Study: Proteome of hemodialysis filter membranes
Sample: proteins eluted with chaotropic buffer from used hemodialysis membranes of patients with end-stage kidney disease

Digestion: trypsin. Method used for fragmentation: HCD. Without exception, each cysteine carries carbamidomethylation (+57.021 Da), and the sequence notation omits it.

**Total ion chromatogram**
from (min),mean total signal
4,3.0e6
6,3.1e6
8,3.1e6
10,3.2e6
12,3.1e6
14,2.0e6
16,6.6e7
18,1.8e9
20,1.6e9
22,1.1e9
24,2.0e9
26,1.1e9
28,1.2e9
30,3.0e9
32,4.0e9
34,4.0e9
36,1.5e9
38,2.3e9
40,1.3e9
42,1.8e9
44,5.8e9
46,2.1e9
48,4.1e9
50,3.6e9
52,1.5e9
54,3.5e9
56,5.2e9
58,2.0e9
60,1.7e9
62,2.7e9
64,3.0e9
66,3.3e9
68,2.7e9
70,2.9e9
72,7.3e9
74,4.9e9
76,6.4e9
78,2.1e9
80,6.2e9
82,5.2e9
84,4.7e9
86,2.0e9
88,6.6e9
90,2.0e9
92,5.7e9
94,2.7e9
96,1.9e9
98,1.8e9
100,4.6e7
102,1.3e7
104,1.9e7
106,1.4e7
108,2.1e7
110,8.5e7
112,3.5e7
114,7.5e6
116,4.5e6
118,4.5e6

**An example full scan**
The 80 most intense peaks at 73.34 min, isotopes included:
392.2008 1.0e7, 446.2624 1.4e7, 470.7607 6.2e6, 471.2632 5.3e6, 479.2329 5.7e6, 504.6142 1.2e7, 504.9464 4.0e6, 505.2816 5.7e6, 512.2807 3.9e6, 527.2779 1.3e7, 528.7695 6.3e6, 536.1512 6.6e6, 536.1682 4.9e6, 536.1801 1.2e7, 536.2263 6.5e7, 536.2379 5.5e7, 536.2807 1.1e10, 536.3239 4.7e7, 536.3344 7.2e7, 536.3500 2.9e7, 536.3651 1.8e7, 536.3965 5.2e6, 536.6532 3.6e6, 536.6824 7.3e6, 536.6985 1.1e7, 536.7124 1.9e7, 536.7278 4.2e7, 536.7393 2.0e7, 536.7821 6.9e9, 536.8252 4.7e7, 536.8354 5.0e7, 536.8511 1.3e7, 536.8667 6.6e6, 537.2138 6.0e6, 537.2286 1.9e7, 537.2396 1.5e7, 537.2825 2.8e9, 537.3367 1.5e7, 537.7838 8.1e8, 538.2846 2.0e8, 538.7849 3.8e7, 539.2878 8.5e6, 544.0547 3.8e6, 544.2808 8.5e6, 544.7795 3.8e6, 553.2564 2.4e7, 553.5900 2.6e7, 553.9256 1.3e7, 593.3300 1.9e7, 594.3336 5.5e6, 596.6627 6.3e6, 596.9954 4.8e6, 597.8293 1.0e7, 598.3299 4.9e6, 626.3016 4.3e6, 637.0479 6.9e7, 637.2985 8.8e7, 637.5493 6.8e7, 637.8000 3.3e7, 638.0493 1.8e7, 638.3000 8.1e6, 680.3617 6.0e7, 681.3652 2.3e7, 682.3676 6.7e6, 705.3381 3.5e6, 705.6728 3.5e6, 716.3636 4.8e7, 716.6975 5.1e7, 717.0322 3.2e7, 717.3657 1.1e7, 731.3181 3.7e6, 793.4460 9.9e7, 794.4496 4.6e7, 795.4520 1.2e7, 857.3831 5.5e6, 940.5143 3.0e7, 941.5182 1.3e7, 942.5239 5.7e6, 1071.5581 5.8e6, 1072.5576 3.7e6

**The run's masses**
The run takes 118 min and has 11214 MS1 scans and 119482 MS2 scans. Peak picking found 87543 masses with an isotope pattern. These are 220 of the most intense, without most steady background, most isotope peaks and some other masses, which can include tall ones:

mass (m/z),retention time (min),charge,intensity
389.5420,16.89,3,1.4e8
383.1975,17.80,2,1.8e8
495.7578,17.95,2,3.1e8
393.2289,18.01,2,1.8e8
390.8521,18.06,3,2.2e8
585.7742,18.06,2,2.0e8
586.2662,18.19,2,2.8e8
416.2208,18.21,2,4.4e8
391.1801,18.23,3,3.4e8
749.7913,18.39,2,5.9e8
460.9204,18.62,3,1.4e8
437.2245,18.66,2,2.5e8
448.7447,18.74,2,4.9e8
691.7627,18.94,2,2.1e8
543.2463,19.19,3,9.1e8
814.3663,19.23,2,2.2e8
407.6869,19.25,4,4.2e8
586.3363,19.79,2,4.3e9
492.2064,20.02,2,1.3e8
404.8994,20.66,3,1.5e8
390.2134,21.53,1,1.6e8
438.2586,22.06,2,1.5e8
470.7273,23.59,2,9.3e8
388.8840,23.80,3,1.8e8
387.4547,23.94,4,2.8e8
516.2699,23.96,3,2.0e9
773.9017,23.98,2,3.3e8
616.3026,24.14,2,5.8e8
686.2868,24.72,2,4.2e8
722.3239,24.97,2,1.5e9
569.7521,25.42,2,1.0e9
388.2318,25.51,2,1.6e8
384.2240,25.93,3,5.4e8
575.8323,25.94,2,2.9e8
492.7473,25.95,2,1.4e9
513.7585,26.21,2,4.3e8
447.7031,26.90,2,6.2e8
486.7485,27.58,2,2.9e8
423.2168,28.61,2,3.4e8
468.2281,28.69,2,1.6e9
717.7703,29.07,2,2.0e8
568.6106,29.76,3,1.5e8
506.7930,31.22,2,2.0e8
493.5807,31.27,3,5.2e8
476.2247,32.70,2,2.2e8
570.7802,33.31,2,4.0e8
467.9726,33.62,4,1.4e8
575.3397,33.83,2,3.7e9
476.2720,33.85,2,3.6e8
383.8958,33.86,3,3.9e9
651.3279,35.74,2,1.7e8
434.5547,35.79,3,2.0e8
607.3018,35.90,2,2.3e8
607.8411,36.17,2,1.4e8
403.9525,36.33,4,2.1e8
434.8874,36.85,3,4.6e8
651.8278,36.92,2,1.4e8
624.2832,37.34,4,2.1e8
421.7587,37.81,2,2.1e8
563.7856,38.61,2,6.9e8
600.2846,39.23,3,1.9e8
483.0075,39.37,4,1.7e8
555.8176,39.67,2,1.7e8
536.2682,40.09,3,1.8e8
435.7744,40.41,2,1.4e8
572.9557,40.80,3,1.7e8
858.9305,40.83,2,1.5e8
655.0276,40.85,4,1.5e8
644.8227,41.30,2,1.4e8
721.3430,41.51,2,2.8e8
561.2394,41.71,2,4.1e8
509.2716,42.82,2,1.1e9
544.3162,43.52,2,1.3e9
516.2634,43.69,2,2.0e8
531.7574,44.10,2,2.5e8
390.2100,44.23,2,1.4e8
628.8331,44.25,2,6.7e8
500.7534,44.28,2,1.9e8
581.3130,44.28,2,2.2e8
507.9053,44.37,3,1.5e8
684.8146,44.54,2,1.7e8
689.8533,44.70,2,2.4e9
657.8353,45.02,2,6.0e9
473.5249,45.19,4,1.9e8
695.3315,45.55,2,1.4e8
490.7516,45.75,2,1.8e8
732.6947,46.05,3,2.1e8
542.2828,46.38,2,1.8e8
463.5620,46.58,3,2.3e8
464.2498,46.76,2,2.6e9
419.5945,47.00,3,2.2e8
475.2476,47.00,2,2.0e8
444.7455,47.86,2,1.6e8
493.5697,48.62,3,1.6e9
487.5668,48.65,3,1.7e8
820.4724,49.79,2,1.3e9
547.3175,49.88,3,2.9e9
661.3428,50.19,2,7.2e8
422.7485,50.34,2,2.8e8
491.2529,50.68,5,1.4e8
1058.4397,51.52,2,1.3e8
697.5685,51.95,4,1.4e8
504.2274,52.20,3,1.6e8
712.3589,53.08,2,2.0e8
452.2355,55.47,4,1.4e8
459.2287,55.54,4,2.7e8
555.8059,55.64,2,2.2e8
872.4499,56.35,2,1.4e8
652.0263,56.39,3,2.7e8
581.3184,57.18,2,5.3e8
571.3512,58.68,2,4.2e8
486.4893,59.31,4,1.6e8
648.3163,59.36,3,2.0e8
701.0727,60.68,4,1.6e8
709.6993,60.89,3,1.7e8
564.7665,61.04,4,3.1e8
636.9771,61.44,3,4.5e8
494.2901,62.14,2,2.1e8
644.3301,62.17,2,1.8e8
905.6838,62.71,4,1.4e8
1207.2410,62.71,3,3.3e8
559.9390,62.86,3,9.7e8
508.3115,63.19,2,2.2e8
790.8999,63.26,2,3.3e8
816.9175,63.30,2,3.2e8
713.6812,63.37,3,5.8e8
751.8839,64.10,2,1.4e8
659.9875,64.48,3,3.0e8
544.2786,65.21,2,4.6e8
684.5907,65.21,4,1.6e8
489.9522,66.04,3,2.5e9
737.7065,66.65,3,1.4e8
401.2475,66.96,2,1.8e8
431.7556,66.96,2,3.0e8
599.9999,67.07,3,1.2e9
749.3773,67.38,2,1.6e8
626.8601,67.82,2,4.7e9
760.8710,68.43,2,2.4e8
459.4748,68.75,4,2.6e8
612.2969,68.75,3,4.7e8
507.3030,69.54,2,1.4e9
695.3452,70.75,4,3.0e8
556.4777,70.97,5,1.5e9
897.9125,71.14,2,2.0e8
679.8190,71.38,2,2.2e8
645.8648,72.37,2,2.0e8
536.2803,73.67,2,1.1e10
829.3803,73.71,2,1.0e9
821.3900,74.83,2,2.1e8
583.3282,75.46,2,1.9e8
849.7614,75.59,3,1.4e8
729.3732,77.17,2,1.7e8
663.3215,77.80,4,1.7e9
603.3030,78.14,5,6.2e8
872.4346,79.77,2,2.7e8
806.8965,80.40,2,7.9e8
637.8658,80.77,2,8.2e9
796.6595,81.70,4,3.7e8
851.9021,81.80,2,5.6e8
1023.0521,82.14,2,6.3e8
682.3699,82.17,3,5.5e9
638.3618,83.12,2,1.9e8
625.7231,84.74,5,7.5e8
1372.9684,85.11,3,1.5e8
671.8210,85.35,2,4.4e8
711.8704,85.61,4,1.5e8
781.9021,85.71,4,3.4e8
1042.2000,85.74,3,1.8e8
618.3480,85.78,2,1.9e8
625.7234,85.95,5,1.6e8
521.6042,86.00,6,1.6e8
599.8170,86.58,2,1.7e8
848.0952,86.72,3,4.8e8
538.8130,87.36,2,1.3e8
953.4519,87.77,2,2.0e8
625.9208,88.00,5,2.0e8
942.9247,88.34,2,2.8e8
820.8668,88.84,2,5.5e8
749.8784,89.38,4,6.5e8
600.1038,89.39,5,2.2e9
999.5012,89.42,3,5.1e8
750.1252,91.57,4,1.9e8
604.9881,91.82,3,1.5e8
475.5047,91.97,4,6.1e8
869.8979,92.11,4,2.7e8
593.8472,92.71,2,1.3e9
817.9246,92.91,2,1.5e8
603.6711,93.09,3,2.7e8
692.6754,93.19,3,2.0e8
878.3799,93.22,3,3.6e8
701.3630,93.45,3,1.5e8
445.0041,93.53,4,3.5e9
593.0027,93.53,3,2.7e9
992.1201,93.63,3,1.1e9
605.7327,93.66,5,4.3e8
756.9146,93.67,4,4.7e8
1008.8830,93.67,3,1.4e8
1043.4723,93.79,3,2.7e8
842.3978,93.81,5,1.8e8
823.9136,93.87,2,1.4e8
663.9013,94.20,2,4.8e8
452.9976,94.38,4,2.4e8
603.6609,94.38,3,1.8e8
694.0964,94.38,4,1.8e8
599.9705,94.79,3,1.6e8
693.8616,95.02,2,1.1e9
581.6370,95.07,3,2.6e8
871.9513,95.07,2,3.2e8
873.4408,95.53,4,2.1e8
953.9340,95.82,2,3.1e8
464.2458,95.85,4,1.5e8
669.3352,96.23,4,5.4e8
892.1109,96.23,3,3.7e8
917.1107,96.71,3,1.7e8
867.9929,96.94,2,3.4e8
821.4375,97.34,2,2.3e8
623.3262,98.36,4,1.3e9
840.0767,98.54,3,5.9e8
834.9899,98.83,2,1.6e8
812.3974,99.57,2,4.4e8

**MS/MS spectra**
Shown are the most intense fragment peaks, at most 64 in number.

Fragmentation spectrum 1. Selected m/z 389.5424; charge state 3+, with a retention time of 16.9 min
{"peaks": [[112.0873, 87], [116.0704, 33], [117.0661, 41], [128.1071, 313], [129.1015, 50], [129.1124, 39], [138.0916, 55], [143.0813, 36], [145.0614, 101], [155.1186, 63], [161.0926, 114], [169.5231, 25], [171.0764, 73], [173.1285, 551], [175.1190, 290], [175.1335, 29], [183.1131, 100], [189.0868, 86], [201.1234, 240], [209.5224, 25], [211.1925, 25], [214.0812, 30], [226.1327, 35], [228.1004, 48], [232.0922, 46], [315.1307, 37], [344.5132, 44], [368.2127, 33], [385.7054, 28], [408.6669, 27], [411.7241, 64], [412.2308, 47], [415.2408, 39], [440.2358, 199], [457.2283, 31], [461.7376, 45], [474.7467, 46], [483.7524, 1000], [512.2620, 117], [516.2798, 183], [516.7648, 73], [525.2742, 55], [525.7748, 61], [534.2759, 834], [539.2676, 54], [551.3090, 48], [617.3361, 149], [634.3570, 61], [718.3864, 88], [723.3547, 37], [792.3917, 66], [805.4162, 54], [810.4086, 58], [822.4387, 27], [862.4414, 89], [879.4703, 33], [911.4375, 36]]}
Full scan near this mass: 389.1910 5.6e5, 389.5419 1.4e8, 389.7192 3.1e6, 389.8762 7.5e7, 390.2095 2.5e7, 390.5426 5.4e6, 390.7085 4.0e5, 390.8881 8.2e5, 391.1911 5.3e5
Top hit: VTSGSTTTTRR - secure, 99%
Assignments:
immonium R-NH3	112.09
int SG-CO	117.07
immonium R	129.11
int SG	145.06
int TS-CO	161.09
int TS-H2O	171.08
a2	173.13
y1	175.12
b2-H2O	183.11
int TS	189.09
b2	201.12
int SGS-H2O	214.08
int SGS	232.09
y6^2	368.21
y7^2	411.72
y3-NH3	415.24
y8^2	440.24
y9-H2O^2	474.75
y9^2	483.75
y10-H2O^2	525.27
y10-H2O^2 isotope	525.77
y10^2	534.28
y5-NH3	617.34
y5	634.36
y6-NH3	718.39
y7-NH3	805.42
y7	822.44
y8-NH3	862.44
y8	879.47

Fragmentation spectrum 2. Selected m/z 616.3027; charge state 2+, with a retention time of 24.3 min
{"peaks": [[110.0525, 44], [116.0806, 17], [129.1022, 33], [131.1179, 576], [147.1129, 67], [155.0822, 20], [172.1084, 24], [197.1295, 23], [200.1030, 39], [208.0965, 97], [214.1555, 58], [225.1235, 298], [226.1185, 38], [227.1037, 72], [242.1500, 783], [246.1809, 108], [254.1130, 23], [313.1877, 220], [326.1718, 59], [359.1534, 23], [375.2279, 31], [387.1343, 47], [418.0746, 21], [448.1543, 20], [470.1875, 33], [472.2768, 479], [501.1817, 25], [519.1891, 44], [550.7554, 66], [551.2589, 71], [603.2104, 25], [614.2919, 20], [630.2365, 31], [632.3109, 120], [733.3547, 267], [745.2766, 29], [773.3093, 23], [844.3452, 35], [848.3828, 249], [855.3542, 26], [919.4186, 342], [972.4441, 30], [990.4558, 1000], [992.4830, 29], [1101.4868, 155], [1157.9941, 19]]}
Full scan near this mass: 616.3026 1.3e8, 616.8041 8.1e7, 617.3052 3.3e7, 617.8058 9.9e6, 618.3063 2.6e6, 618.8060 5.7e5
Top hit: LQAADTCPEVK - secure, 99%
Assignments:
y1-H2O	129.10
y1	147.11
int QA-CO	172.11
int QA	200.10
a2	214.16
b2-NH3	225.12
int PE	227.10
b2	242.15
y2	246.18
b3	313.19
int PEV	326.17
int AADT	359.15
y3	375.23
int CPE	387.13
y4	472.28
y10-H2O^2	550.76
y10-H2O^2 isotope	551.26
y5-H2O	614.29
y5	632.31
y6	733.35
y7	848.38
y8	919.42
y9-H2O	972.44
y9	990.46
y10-NH3	1101.49

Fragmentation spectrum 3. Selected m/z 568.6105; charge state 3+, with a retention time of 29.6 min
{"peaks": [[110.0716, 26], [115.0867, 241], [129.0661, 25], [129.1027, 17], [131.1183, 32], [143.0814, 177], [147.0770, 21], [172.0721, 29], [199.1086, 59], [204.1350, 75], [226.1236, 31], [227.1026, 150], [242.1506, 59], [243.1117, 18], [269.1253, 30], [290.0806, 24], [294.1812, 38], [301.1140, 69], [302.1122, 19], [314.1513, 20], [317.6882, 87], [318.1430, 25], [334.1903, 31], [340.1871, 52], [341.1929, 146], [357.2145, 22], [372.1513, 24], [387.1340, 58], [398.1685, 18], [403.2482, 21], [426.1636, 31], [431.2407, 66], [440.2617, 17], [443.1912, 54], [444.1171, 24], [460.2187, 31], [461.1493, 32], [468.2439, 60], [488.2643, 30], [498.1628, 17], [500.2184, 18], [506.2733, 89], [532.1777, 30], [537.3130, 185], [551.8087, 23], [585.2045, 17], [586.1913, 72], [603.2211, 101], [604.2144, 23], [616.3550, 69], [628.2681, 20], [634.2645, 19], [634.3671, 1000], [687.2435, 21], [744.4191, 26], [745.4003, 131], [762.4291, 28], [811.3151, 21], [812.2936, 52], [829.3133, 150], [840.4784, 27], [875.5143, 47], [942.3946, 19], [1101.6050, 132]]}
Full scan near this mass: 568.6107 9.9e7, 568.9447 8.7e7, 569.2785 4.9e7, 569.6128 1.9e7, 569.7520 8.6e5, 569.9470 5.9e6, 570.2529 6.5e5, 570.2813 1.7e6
Top hit: AAGNECPELQPPVHGK - secure, 99%
Assignments:
immonium H	110.07
a2	115.09
int AG	129.07
y1-H2O	129.10
b2	143.08
int GN	172.07
int PE-CO	199.11
y2	204.14
int PE	227.10
int LQ	242.15
int EC	290.08
int PPV	294.18
int GNE	301.11
b4	314.15
y6^2	317.69
int PVH	334.19
int PEL	340.19
y3	341.19
int AGNE	372.15
int ECP	387.13
b5-NH3	426.16
int PPVH	431.24
y4	440.26
b5	443.19
int PELQ	468.24
int PPVHG	488.26
int CPEL	500.22
y5	537.31
b6-H2O	585.20
b6-NH3	586.19
b6	603.22
y6	634.37
y7-NH3	745.40
y7	762.43
b8-H2O	811.32
b8-NH3	812.29
b8	829.31
y8	875.51
b9	942.39
y10	1101.61

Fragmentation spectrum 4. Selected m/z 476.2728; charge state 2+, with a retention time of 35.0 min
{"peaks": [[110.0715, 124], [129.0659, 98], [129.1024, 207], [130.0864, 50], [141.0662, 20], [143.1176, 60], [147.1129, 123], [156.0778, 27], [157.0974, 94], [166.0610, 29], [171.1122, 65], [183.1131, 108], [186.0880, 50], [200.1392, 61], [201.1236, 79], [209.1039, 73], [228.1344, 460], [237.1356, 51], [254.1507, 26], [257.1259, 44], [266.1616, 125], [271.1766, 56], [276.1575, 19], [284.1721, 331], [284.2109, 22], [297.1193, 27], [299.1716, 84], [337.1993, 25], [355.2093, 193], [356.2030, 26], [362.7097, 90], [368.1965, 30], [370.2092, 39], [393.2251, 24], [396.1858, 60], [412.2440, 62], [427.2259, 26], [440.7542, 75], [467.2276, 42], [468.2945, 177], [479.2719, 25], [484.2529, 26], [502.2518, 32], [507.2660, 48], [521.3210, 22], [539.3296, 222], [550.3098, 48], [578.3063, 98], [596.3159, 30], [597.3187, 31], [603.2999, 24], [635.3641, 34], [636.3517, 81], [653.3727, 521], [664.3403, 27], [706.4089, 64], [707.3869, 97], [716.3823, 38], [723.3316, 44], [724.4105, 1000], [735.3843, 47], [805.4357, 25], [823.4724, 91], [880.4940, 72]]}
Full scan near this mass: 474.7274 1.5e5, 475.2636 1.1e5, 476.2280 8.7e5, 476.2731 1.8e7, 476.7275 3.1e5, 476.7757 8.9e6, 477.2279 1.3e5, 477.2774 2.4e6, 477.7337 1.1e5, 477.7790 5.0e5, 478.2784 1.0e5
Top hit: AGVANALAHK - secure, 99%
Assignments:
immonium H	110.07
b2	129.07
y1-H2O	129.10
y1-NH3	130.09
int VA-CO	143.12
y1	147.11
int GV	157.10
int VA	171.11
int AN	186.09
a3	200.14
int AH	209.10
b3	228.13
int ANA	257.13
y2-H2O	266.16
a4	271.18
y2	284.17
b4	299.17
y3-H2O	337.20
y3	355.21
y7^2	362.71
int ANAL	370.21
int ALAH	393.23
b5-NH3	396.19
y8^2	412.24
y9^2	440.75
b6-NH3	467.23
y4	468.29
b6	484.25
y5	539.33
y6-NH3	636.35
y6	653.37
y7-NH3	707.39
y7	724.41
b9	805.44
y8	823.47
y9	880.49

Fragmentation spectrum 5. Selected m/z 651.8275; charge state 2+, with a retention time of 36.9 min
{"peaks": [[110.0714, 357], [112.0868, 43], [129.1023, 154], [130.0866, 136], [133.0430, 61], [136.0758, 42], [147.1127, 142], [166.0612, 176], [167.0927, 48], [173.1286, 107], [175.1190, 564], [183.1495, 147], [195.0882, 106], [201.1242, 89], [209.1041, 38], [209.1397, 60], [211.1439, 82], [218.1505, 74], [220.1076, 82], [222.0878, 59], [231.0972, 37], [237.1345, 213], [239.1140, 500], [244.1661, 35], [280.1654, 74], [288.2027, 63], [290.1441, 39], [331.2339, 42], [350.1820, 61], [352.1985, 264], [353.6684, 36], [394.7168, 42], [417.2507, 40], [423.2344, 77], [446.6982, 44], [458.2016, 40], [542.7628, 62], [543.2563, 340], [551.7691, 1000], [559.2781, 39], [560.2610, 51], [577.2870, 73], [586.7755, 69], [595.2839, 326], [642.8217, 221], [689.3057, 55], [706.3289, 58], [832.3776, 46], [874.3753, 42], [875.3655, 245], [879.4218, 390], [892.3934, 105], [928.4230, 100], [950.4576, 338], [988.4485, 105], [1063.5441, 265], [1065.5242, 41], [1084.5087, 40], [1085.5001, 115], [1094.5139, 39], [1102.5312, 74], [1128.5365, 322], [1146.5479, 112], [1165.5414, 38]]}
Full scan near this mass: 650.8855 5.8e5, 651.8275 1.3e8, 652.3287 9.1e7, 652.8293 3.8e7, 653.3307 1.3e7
Top hit: LSPLGEEMRDR - secure, 99%
Assignments:
immonium R-NH3	112.09
a2	173.13
y1	175.12
int PL-CO	183.15
b2	201.12
int PL	211.14
b3-H2O	280.17
y2	290.14
y5^2	353.67
y7^2	446.70
y9-H2O^2	542.76
y9-NH3^2	543.26
y9^2	551.77
y4-H2O	559.28
y4-NH3	560.26
y4	577.29
y10-NH3^2	586.78
y10^2	595.28
precursor-H2O^2	642.82
y5-NH3	689.31
y5	706.33
y7-H2O	874.38
y7-NH3	875.37
y7	892.39
y8-NH3	988.45
y9-NH3	1085.50
y9	1102.53
b10	1128.54

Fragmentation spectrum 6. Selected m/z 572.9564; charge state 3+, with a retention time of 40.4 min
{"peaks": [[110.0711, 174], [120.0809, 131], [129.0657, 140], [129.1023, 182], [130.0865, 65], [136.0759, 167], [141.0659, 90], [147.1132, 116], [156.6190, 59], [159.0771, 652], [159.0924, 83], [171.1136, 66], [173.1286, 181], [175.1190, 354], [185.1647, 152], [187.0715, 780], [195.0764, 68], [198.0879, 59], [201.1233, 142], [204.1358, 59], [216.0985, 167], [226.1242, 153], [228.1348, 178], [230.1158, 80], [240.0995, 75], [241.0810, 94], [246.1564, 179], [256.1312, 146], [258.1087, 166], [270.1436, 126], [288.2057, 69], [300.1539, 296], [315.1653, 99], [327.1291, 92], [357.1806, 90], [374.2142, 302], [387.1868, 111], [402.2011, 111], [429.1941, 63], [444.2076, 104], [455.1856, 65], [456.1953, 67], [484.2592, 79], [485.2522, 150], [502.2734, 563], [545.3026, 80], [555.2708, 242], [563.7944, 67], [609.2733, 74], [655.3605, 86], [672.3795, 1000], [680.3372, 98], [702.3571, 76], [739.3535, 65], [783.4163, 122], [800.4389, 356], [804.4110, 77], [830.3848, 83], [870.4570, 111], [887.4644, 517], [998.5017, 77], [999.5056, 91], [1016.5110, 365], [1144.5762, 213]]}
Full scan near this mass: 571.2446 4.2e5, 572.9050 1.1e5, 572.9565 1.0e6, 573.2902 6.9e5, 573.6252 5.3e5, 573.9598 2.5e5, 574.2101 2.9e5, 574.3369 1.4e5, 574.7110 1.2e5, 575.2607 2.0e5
Top hit: DALSSVQESQVAQQAR - secure, 99%
Assignments:
a2	159.08
int VA	171.11
int LS-CO	173.13
y1	175.12
b2	187.07
int SQ-H2O	198.09
int LS	201.12
int SQ	216.10
int VQ	228.13
int QE-CO	230.12
int QE-H2O	240.10
y2	246.16
int QE	258.11
b3	300.15
int SVQ	315.17
y3	374.21
b4	387.19
int SSVQ	402.20
int SVQE	444.21
y4-H2O	484.26
y4-NH3	485.25
y4	502.27
y6	672.38
y7-NH3	783.42
y7	800.44
b8	830.38
y8	887.46
y9-H2O	998.50
y9-H2O isotope	999.51
y9	1016.51
y10	1144.58

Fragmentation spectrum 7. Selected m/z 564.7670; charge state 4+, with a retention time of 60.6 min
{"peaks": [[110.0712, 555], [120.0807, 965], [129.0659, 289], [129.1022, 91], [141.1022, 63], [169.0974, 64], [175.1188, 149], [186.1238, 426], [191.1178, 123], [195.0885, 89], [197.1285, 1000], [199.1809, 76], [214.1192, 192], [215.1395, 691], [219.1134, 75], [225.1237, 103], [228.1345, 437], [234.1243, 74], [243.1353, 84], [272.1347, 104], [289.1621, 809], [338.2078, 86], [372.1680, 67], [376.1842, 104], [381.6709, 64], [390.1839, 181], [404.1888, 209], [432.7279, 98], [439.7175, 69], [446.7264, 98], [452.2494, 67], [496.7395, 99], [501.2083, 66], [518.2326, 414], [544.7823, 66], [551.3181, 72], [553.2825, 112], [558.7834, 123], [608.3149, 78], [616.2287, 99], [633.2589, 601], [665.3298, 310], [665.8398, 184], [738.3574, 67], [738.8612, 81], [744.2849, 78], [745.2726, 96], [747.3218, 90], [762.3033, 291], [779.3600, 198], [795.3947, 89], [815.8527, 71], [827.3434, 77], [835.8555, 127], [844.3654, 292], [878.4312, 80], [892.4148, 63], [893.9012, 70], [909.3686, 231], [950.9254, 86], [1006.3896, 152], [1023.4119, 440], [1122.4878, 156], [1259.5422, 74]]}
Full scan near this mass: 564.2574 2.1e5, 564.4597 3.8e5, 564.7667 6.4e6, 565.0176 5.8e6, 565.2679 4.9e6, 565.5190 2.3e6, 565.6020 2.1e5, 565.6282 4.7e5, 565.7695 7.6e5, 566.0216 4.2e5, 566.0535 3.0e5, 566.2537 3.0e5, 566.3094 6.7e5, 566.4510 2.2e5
Top hit: EIINVGHSFHVNFEDNDNR - secure, 99%
Assignments:
immonium H	110.07
immonium F	120.08
y1	175.12
int NV-CO	186.12
int GH	195.09
int NV	214.12
a2	215.14
b2-H2O	225.12
int IN	228.13
b2	243.14
y2-NH3	272.13
y2	289.16
b3-H2O	338.21
int HSF	372.17
y3	404.19
b4-H2O	452.25
y4-NH3	501.21
y4	518.23
b5-H2O	551.32
b10-H2O^2	558.78
b11-H2O^2	608.31
y5-NH3	616.23
y5	633.26
b12-NH3^2	665.84
y6-H2O	744.28
y6-NH3	745.27
y12^2	747.32
y6	762.30
y13^2	815.85
y14-NH3^2	835.86
y14^2	844.37
y15^2	893.90
y7	909.37
y16^2	950.93
y8-NH3	1006.39
y8	1023.41
y9	1122.49
y10	1259.54

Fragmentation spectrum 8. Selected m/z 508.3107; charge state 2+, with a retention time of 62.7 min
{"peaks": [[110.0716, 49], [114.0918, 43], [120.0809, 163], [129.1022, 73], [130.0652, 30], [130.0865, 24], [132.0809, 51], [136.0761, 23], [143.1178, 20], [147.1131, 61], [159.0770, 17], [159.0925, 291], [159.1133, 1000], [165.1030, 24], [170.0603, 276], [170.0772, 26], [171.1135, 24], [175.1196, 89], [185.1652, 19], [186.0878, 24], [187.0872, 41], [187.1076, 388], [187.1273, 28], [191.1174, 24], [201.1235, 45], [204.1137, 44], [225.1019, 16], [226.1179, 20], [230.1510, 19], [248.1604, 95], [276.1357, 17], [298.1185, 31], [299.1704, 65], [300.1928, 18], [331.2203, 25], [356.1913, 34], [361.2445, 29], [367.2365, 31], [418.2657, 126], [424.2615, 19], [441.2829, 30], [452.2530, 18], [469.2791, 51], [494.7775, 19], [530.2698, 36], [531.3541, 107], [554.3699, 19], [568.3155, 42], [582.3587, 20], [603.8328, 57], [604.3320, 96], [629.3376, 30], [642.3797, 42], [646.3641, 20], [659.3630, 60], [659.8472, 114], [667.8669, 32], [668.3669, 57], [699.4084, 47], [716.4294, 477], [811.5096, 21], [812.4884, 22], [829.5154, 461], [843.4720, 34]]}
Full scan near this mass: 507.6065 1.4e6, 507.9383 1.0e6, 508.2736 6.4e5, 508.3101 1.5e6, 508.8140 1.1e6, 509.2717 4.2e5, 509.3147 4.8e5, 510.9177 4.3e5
Top hit: SVLGQLGITK - secure, 99%
Assignments:
y1-H2O	129.10
y1-NH3	130.09
int LG-CO	143.12
y1	147.11
a2	159.11
int LG	171.11
int GQ	186.09
b2	187.11
y2-H2O	230.15
y2	248.16
int LGQ	299.17
b3	300.19
int GQLG	356.19
y3	361.24
y4	418.27
y5	531.35
y6-NH3	642.38
y7-NH3	699.41
y7	716.43
y8-H2O	811.51
y8-NH3	812.49
y8	829.52

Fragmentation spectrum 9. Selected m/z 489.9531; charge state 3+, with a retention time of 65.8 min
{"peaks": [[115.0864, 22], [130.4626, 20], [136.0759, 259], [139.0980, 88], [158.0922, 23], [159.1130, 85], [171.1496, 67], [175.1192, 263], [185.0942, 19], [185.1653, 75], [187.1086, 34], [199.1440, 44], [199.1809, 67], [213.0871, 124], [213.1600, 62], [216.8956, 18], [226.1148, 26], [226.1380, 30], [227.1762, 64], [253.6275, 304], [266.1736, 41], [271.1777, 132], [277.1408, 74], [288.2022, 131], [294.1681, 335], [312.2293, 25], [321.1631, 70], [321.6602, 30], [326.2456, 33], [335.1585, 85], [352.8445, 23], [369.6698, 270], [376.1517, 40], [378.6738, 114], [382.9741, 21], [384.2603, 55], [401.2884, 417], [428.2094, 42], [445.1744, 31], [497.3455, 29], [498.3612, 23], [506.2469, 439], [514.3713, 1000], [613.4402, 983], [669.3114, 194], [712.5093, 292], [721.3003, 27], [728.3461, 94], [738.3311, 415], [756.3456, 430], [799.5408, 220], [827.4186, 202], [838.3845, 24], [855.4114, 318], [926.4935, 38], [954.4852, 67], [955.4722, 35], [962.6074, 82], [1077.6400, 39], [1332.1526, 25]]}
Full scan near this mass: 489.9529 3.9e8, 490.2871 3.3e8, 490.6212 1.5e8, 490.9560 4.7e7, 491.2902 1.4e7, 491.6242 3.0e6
Top hit: RHPDYSVVLLLR - secure, 99%
Assignments:
immonium Y	136.08
y1-NH3	158.09
int VV-CO	171.15
y1	175.12
int PD-CO	185.09
int VL-CO	185.17
b3-H2O^2	187.11
int VV	199.14
int LL-CO	199.18
int PD	213.09
int VL	213.16
int LL	227.18
b4^2	253.63
a2	266.17
y2-NH3	271.18
b2-NH3	277.14
y2	288.20
b2	294.17
int VVL	312.23
int VLL	326.25
b5^2	335.16
b6-H2O^2	369.67
int PDY	376.15
b6^2	378.67
y3-NH3	384.26
y3	401.29
b7^2	428.21
y4-NH3	497.35
b4	506.25
y4	514.37
y5	613.44
b5	669.31
y6	712.51
a6	728.35
b6-H2O	738.33
b6	756.35
y7	799.54
a7	827.42
b7-NH3	838.38
b7	855.41
b8	954.49
y8	962.61
y9	1077.64

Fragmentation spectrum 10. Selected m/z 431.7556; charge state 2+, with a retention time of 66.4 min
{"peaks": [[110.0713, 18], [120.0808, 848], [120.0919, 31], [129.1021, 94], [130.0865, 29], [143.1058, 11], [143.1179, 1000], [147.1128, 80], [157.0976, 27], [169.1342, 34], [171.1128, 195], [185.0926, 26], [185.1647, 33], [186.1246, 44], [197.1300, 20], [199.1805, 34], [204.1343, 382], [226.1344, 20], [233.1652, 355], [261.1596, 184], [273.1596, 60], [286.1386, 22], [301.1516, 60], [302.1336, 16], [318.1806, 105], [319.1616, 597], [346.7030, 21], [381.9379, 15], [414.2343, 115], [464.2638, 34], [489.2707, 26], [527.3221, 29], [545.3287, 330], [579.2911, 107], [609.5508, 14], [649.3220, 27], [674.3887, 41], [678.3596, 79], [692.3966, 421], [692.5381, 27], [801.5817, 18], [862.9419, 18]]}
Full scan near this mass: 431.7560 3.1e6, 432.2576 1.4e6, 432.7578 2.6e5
Top hit: GLFIIDGK - secure, 99%
Assignments:
immonium F	120.08
y1-H2O	129.10
y1-NH3	130.09
a2	143.12
y1	147.11
b2	171.11
y2-H2O	186.12
y2	204.13
int LF-CO	233.17
int LF	261.16
int IDG	286.14
y3-H2O	301.15
y3-NH3	302.13
b3	318.18
y3	319.16
y6^2	346.70
y4-H2O	414.23
int FIID	489.27
y5-H2O	527.32
y5	545.33
y6-H2O	674.39
y6	692.40

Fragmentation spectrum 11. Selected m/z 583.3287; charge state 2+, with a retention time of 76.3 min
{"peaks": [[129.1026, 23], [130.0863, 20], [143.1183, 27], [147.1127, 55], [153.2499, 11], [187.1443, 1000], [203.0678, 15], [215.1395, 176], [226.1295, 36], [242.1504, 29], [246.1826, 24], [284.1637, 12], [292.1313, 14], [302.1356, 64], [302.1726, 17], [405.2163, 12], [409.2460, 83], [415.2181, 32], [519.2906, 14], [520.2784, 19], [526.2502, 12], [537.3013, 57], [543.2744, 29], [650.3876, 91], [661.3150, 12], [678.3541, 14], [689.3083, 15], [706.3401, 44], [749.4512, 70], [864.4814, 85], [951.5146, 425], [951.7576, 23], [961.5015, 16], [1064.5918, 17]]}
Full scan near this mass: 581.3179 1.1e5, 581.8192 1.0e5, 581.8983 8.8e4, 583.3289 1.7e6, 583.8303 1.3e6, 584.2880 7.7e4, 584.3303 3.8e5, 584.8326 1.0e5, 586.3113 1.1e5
Top hit: TLSDVLQYVK - secure, 99%
Assignments:
y1-H2O	129.10
y1-NH3	130.09
y1	147.11
a2	187.14
int SD	203.07
b2	215.14
int LQ	242.15
y2	246.18
b3-H2O	284.16
int QY	292.13
int SDV	302.14
b3	302.17
int LQY	405.22
y3	409.25
int LSDV	415.22
y4-H2O	519.29
y4-NH3	520.28
y4	537.30
y5	650.39
y6	749.45
y7	864.48
y8	951.51
y9	1064.59

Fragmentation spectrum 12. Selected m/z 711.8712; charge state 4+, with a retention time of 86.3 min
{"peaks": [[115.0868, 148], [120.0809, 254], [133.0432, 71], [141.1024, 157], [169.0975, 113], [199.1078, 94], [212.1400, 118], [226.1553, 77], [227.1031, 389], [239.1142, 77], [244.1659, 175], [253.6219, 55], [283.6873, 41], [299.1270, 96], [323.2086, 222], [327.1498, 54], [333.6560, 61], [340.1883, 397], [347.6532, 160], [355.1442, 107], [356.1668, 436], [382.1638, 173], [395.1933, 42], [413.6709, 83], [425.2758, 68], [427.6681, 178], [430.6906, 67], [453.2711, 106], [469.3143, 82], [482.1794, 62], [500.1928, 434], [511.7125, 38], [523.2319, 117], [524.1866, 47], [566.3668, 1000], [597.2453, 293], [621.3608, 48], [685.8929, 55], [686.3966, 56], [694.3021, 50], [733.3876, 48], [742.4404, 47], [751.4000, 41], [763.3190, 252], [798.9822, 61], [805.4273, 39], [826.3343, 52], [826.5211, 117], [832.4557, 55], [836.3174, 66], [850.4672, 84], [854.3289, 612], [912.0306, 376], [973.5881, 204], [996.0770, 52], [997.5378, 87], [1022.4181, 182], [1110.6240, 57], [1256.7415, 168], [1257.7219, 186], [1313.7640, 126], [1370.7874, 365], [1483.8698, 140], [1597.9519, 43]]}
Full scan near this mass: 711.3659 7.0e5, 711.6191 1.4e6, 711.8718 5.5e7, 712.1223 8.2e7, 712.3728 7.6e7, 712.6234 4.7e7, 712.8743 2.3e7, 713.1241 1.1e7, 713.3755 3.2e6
Top hit: THTCPPCPAPELLGGPSVFLFPPKPK - secure, 98%
Assignments:
immonium F	120.08
immonium C(cam)	133.04
int PA-CO	141.10
int PA	169.10
int PE-CO	199.11
y2-H2O	226.16
int PE	227.10
b2	239.11
y2	244.17
y5^2	283.69
b5^2	299.13
int PPK	323.21
int PEL	340.19
b6^2	347.65
int CPP	355.14
int PAPE	395.19
b7^2	427.67
int PELL	453.27
y4	469.31
b4-H2O	482.18
b4	500.19
b9^2	511.71
int PPCPA	523.23
y5	566.37
b5	597.25
int PAPELL	621.36
y13^2	685.89
y13^2 isotope	686.40
b6	694.30
y14^2	742.44
y15^2	798.98
a7	826.33
y7	826.52
b7-H2O	836.32
b7	854.33
y17^2	912.03
y8	973.59
y19^2	996.08
b9	1022.42
y11	1256.74
y12	1313.76
y13	1370.79
y14	1483.87

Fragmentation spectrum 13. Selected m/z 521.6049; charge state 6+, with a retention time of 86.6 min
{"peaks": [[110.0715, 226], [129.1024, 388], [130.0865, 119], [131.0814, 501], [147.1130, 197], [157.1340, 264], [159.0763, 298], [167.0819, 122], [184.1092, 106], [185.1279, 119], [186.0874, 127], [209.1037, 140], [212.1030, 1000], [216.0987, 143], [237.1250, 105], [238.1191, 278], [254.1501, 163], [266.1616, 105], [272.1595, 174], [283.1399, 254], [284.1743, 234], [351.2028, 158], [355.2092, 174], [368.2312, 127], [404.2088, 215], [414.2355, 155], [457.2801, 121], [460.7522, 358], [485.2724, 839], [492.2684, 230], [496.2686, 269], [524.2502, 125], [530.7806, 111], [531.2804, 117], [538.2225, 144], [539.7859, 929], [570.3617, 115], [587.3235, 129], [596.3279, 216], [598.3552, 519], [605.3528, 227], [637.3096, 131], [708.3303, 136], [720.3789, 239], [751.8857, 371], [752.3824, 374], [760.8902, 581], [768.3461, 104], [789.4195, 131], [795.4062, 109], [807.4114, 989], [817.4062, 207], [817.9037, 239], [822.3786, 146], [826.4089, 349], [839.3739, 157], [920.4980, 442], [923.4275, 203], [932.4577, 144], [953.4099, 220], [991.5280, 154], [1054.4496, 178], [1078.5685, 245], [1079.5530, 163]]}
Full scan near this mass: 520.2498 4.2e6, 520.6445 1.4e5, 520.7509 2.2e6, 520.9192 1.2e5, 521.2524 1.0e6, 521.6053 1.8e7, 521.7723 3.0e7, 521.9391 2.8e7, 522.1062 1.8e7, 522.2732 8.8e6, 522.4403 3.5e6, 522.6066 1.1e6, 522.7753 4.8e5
Top hit: KVADALTNAVAHVDDMPNALSALSDLHAHK - secure, 99%
Assignments:
immonium H	110.07
y1-H2O	129.10
y1-NH3	130.09
int SA-CO	131.08
y1	147.11
int AL-CO	157.13
int SA	159.08
int PN-CO	184.11
int AL	185.13
int NA	186.09
int AH	209.10
int PN	212.10
int TN	216.10
int ALS-H2O	254.15
y2-H2O	266.16
int ALS	272.16
int PNA	283.14
y2	284.17
y3	355.21
y7^2	404.21
b4	414.24
a5	457.28
y8^2	460.75
b5	485.27
y4	492.27
y9^2	496.27
y10-H2O^2	530.78
y10-H2O^2 isotope	531.28
y10^2	539.79
a6	570.36
b12-H2O^2	587.32
b12^2	596.33
b6	598.36
y5	605.35
y6	720.38
b15-H2O^2	751.89
b15-NH3^2	752.38
b15^2	760.89
y7	807.41
b16-H2O^2	817.41
b16-NH3^2	817.90
b16^2	826.41
y8	920.50
y9	991.53
y10	1078.57

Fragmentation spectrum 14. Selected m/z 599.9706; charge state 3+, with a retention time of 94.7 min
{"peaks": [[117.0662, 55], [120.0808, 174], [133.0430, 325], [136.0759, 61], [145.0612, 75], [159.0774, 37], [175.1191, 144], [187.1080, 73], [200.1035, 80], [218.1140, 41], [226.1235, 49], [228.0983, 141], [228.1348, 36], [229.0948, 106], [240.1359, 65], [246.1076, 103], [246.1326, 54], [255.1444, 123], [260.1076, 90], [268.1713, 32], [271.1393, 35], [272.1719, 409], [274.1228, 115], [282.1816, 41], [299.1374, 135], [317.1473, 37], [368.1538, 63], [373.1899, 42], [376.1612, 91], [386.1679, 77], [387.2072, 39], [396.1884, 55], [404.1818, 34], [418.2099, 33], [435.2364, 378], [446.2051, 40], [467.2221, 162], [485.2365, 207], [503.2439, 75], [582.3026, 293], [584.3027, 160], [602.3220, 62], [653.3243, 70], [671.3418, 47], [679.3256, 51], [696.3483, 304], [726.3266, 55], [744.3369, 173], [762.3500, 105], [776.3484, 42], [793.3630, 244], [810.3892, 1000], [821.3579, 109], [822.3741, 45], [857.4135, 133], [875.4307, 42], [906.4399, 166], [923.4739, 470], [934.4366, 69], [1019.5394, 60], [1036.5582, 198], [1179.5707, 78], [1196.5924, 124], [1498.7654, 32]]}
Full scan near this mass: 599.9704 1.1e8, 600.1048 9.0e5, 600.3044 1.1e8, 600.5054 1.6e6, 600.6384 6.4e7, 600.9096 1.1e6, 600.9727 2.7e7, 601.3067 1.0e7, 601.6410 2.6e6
Top hit: SGTASVVCLLNNFYPR - secure, 99%
Assignments:
a2	117.07
immonium F	120.08
immonium C(cam)	133.04
immonium Y	136.08
b2	145.06
int GT	159.08
y1	175.12
int SV	187.11
a3	218.11
b3-H2O	228.10
int LN	228.13
int NN	229.09
b3	246.11
y2-NH3	255.14
int VC	260.11
y2	272.17
int CL	274.12
b4-H2O	299.14
b4	317.15
int VCL	373.19
int NNF	376.16
b5-H2O	386.17
int CLL	387.21
b5	404.18
y3-NH3	418.21
y3	435.24
int SVVC	446.21
b6-H2O	485.24
b6	503.24
y4	582.30
b7-H2O	584.30
b7	602.32
y5-NH3	679.33
y5	696.35
b8-H2O	744.34
b8	762.35
y6-NH3	793.36
y6	810.39
b9-H2O	857.41
b9	875.43
y7-NH3	906.44
y7	923.47
y8-NH3	1019.54
y8	1036.56
y9-NH3	1179.57
y9	1196.59

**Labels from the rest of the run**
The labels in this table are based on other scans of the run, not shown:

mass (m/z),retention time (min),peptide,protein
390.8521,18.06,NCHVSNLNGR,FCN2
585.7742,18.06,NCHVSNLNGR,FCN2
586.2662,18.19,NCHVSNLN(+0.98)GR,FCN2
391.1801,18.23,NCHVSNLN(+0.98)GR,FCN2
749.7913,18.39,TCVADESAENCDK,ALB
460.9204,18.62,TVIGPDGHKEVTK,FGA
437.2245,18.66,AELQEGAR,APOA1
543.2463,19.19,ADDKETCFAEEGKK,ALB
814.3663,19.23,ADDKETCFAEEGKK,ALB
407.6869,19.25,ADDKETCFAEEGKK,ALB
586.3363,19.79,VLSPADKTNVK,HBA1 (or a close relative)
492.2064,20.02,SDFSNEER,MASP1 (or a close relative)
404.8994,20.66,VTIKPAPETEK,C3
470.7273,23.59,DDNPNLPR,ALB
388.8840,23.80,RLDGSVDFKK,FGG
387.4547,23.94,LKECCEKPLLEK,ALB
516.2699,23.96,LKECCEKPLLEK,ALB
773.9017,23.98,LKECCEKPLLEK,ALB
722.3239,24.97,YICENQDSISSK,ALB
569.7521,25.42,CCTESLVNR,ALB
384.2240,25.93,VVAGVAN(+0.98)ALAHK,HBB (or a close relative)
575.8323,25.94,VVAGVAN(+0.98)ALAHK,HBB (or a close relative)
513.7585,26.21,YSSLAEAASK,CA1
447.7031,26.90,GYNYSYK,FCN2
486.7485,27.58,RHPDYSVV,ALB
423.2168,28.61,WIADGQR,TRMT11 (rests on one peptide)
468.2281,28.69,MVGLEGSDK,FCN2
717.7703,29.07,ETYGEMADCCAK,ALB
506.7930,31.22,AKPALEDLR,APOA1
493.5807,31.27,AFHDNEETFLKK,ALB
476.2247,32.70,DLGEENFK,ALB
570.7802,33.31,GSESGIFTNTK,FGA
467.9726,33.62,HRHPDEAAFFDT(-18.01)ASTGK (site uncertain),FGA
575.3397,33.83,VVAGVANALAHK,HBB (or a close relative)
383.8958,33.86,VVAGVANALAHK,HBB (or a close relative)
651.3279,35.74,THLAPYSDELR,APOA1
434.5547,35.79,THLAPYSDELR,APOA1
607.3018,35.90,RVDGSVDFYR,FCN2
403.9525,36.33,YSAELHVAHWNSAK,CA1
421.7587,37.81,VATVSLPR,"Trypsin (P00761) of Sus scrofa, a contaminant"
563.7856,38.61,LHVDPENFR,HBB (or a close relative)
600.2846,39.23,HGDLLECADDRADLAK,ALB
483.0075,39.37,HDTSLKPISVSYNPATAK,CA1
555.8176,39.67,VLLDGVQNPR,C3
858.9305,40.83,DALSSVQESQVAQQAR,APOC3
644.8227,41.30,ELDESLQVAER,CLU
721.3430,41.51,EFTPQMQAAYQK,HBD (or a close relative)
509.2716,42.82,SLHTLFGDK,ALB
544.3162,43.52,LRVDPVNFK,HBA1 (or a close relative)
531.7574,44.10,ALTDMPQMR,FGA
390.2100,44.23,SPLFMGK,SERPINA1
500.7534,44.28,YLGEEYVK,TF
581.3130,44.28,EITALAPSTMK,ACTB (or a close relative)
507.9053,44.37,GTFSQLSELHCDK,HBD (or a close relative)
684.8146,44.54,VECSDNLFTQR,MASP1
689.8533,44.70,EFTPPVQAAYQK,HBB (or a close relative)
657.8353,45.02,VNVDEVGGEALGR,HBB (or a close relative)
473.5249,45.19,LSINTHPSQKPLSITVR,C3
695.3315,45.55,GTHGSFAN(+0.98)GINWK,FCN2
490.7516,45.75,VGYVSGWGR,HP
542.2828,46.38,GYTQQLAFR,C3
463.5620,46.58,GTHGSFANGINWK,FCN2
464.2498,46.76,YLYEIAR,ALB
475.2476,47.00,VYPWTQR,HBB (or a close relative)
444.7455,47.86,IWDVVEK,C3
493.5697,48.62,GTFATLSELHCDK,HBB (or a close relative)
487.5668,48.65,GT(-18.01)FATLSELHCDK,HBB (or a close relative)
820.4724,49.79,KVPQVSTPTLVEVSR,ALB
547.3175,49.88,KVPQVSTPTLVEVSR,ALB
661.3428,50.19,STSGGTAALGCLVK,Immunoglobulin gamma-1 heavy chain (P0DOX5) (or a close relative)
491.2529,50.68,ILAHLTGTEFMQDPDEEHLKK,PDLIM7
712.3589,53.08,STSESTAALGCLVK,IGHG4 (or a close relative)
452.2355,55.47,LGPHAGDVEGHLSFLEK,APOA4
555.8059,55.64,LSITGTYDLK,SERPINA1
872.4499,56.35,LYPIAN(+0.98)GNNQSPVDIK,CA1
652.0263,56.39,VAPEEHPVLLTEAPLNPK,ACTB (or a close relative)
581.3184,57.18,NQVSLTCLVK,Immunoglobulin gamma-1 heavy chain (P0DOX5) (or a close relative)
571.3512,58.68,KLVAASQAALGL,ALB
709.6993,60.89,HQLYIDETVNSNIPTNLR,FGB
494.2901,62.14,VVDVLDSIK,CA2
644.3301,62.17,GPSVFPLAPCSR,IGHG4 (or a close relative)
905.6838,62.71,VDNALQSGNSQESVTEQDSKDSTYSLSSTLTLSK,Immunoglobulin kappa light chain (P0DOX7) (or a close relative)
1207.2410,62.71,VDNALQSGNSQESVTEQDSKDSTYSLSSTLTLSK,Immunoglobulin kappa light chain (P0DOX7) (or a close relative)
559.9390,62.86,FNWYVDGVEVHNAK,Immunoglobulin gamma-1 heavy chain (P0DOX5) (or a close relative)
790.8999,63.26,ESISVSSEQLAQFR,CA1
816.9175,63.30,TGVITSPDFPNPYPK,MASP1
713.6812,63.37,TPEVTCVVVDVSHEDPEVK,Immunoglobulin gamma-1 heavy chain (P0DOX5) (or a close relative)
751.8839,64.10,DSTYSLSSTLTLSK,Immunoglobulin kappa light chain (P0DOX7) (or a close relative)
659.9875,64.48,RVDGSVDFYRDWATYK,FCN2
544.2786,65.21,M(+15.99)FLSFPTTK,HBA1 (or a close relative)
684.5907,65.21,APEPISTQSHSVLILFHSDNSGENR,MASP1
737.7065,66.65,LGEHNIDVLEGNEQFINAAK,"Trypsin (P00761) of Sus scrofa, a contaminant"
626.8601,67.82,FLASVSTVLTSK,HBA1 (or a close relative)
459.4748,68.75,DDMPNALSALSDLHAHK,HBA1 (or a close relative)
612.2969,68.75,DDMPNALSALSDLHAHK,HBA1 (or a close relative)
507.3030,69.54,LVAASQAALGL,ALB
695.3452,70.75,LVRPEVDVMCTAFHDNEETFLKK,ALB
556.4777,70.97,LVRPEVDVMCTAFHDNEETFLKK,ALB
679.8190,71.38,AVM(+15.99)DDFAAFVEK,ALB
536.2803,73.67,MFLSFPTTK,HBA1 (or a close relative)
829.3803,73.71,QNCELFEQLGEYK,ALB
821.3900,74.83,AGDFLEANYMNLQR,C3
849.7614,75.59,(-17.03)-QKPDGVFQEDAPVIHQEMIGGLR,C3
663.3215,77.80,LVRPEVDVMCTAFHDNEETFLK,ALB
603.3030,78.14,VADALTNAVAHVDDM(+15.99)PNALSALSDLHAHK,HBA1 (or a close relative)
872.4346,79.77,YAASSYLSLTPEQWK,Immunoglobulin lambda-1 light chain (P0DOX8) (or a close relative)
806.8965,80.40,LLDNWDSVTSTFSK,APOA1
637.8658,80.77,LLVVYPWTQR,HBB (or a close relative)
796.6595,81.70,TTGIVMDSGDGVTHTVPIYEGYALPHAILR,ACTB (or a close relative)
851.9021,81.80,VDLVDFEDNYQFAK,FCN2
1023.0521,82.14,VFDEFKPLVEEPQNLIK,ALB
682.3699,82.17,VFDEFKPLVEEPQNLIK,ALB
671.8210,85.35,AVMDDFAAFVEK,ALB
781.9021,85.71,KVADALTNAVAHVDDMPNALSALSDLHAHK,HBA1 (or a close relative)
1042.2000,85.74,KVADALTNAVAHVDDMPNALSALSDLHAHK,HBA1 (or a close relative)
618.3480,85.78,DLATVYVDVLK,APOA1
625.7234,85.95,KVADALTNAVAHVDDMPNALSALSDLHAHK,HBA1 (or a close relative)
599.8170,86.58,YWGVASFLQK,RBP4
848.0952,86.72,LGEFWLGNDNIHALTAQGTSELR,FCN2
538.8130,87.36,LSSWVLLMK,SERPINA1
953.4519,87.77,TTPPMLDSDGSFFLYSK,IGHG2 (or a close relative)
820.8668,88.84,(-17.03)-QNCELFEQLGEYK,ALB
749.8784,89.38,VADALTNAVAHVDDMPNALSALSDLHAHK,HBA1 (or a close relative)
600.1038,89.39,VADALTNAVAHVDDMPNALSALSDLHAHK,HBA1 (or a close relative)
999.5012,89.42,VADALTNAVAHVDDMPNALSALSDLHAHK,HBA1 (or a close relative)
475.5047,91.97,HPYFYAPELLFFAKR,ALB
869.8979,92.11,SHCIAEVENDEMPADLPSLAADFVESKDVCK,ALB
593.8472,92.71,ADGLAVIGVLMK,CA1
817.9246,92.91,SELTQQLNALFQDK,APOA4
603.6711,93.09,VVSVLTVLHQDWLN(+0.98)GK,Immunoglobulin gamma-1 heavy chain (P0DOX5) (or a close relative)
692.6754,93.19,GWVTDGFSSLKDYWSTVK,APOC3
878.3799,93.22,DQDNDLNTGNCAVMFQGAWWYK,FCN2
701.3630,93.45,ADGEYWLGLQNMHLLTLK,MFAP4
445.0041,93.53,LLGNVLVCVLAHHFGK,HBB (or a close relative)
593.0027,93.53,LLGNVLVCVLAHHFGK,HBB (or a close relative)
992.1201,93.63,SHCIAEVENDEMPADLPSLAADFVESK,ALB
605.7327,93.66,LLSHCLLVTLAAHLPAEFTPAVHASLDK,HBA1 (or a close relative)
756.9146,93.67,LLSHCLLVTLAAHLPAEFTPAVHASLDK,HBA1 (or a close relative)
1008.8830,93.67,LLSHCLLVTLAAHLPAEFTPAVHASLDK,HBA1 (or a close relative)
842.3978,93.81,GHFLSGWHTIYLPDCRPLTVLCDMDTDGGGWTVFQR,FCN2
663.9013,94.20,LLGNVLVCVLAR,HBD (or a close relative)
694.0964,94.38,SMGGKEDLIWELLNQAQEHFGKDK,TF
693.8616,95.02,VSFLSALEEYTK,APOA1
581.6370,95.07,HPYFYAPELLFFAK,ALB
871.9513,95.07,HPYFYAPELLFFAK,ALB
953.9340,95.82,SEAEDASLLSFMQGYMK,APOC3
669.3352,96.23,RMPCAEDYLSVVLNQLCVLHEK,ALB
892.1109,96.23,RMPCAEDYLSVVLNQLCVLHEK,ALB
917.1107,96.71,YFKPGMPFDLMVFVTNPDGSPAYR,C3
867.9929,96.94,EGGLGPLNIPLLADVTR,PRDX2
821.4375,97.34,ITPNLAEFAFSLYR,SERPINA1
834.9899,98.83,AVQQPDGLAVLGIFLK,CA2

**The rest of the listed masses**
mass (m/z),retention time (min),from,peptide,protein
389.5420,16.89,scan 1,VTSGSTTTTRR,FGA
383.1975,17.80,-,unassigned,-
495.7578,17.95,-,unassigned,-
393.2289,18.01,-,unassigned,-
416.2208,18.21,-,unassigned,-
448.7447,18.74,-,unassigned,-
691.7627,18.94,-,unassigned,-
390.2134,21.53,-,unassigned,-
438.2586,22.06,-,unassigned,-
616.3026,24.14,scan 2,LQAADTCPEVK,FCN2
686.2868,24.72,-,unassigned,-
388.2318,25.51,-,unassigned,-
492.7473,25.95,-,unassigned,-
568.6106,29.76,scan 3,AAGNECPELQPPVHGK,MASP1
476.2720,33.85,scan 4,AGVANALAHK,HBB (or a close relative)
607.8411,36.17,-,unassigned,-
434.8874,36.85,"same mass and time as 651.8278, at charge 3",LSPLGEEMRDR,APOA1
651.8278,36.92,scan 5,LSPLGEEMRDR,APOA1
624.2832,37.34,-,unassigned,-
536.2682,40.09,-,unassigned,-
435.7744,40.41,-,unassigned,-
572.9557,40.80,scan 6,DALSSVQESQVAQQAR,APOC3
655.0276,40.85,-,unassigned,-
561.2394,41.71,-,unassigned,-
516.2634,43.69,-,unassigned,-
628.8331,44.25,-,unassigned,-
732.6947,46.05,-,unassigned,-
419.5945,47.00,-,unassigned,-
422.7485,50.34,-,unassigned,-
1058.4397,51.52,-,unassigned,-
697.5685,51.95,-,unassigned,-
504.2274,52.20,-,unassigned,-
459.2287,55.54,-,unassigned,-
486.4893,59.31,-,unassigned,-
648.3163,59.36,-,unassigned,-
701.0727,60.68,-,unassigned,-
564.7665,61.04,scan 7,EIINVGHSFHVNFEDNDNR,CA1
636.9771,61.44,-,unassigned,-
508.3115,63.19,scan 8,SVLGQLGITK,SERPINA1
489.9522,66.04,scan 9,RHPDYSVVLLLR,ALB
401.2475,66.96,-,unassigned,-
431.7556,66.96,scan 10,GLFIIDGK,PRDX2
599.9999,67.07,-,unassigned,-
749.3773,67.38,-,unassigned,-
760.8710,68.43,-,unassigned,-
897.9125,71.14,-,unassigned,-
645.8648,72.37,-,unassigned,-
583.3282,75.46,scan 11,TLSDVLQYVK,MASP1
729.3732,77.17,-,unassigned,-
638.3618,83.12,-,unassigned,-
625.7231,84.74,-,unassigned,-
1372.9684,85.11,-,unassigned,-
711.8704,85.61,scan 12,THTCPPCPAPELLGGPSVFLFPPKPK,Immunoglobulin gamma-1 heavy chain (P0DOX5) (or a close relative)
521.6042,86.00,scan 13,KVADALTNAVAHVDDMPNALSALSDLHAHK,HBA1 (or a close relative)
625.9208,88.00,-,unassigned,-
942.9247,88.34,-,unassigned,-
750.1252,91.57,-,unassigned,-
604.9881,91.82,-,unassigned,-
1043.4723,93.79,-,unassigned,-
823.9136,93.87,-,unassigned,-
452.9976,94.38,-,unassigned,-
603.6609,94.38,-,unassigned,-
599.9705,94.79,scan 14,SGTASVVCLLNNFYPR,Immunoglobulin kappa light chain (P0DOX7) (or a close relative)
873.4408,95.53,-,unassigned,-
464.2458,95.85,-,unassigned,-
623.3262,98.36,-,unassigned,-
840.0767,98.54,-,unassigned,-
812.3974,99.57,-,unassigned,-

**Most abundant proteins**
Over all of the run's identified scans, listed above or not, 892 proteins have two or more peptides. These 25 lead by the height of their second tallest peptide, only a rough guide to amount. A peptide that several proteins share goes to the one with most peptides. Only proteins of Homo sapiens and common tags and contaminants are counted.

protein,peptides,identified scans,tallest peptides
"Hemoglobin subunit beta (HBB, P68871)",90,802,8.2e9 7.0e9 6.0e9
"Albumin (ALB, P02768)",259,1264,5.5e9 5.3e9 3.1e9
"Hemoglobin subunit alpha (HBA1, P69905)",93,987,1.1e10 4.7e9 4.6e9
"Carbonic anhydrase 1 (CA1, P00915)",45,165,1.4e9 1.3e9 4.3e8
Immunoglobulin gamma-1 heavy chain (P0DOX5),66,213,9.7e8 9.1e8 7.2e8
"Apolipoprotein A-I (APOA1, P02647)",52,146,1.1e9 7.9e8 2.6e8
"Ficolin-2 (FCN2, Q15485)",73,234,1.6e9 6.2e8 5.8e8
"Actin, cytoplasmic 1 (ACTB, P60709)",45,141,3.7e8 3.2e8 2.7e8
"Peroxiredoxin-2 (PRDX2, P32119)",28,75,3.4e8 3.0e8 2.7e8
"Hemoglobin subunit delta (HBD, P02042)",18,67,4.8e8 2.8e8 1.5e8
"Fibrinogen alpha chain (FGA, P02671)",89,226,4.0e8 2.5e8 1.4e8
"Alpha-1-antitrypsin (SERPINA1, P01009)",50,118,2.3e8 2.2e8 2.2e8
"Immunoglobulin heavy constant gamma 4 (IGHG4, P01861)",18,58,2.5e8 2.0e8 1.8e8
"Apolipoprotein C-III (APOC3, P02656)",23,55,3.1e8 2.0e8 1.7e8
"Complement C3 (C3, P01024)",196,525,2.1e8 1.9e8 1.8e8
"Serotransferrin (TF, P02787)",75,163,1.9e8 1.9e8 1.8e8
"Mannan-binding lectin serine protease 1 (MASP1, P48740)",59,162,3.2e8 1.7e8 1.6e8
Immunoglobulin kappa light chain (P0DOX7),28,97,3.3e8 1.6e8 1.4e8
"Carbonic anhydrase 2 (CA2, P00918)",23,68,2.1e8 1.6e8 8.0e7
"Apolipoprotein A-IV (APOA4, P06727)",51,101,1.5e8 1.4e8 1.2e8
"Clusterin (CLU, P10909)",36,81,1.9e8 1.4e8 1.1e8
"Retinol-binding protein 4 (RBP4, P02753)",18,58,1.7e8 1.4e8 8.4e7
"Trypsin (P00761, Sus scrofa), a common contaminant",6,27,2.1e8 1.4e8 8.6e7
"Haptoglobin (HP, P00738)",35,98,1.8e8 1.2e8 1.1e8
"Fibrinogen gamma chain (FGG, P02679)",45,97,1.8e8 1.2e8 1.0e8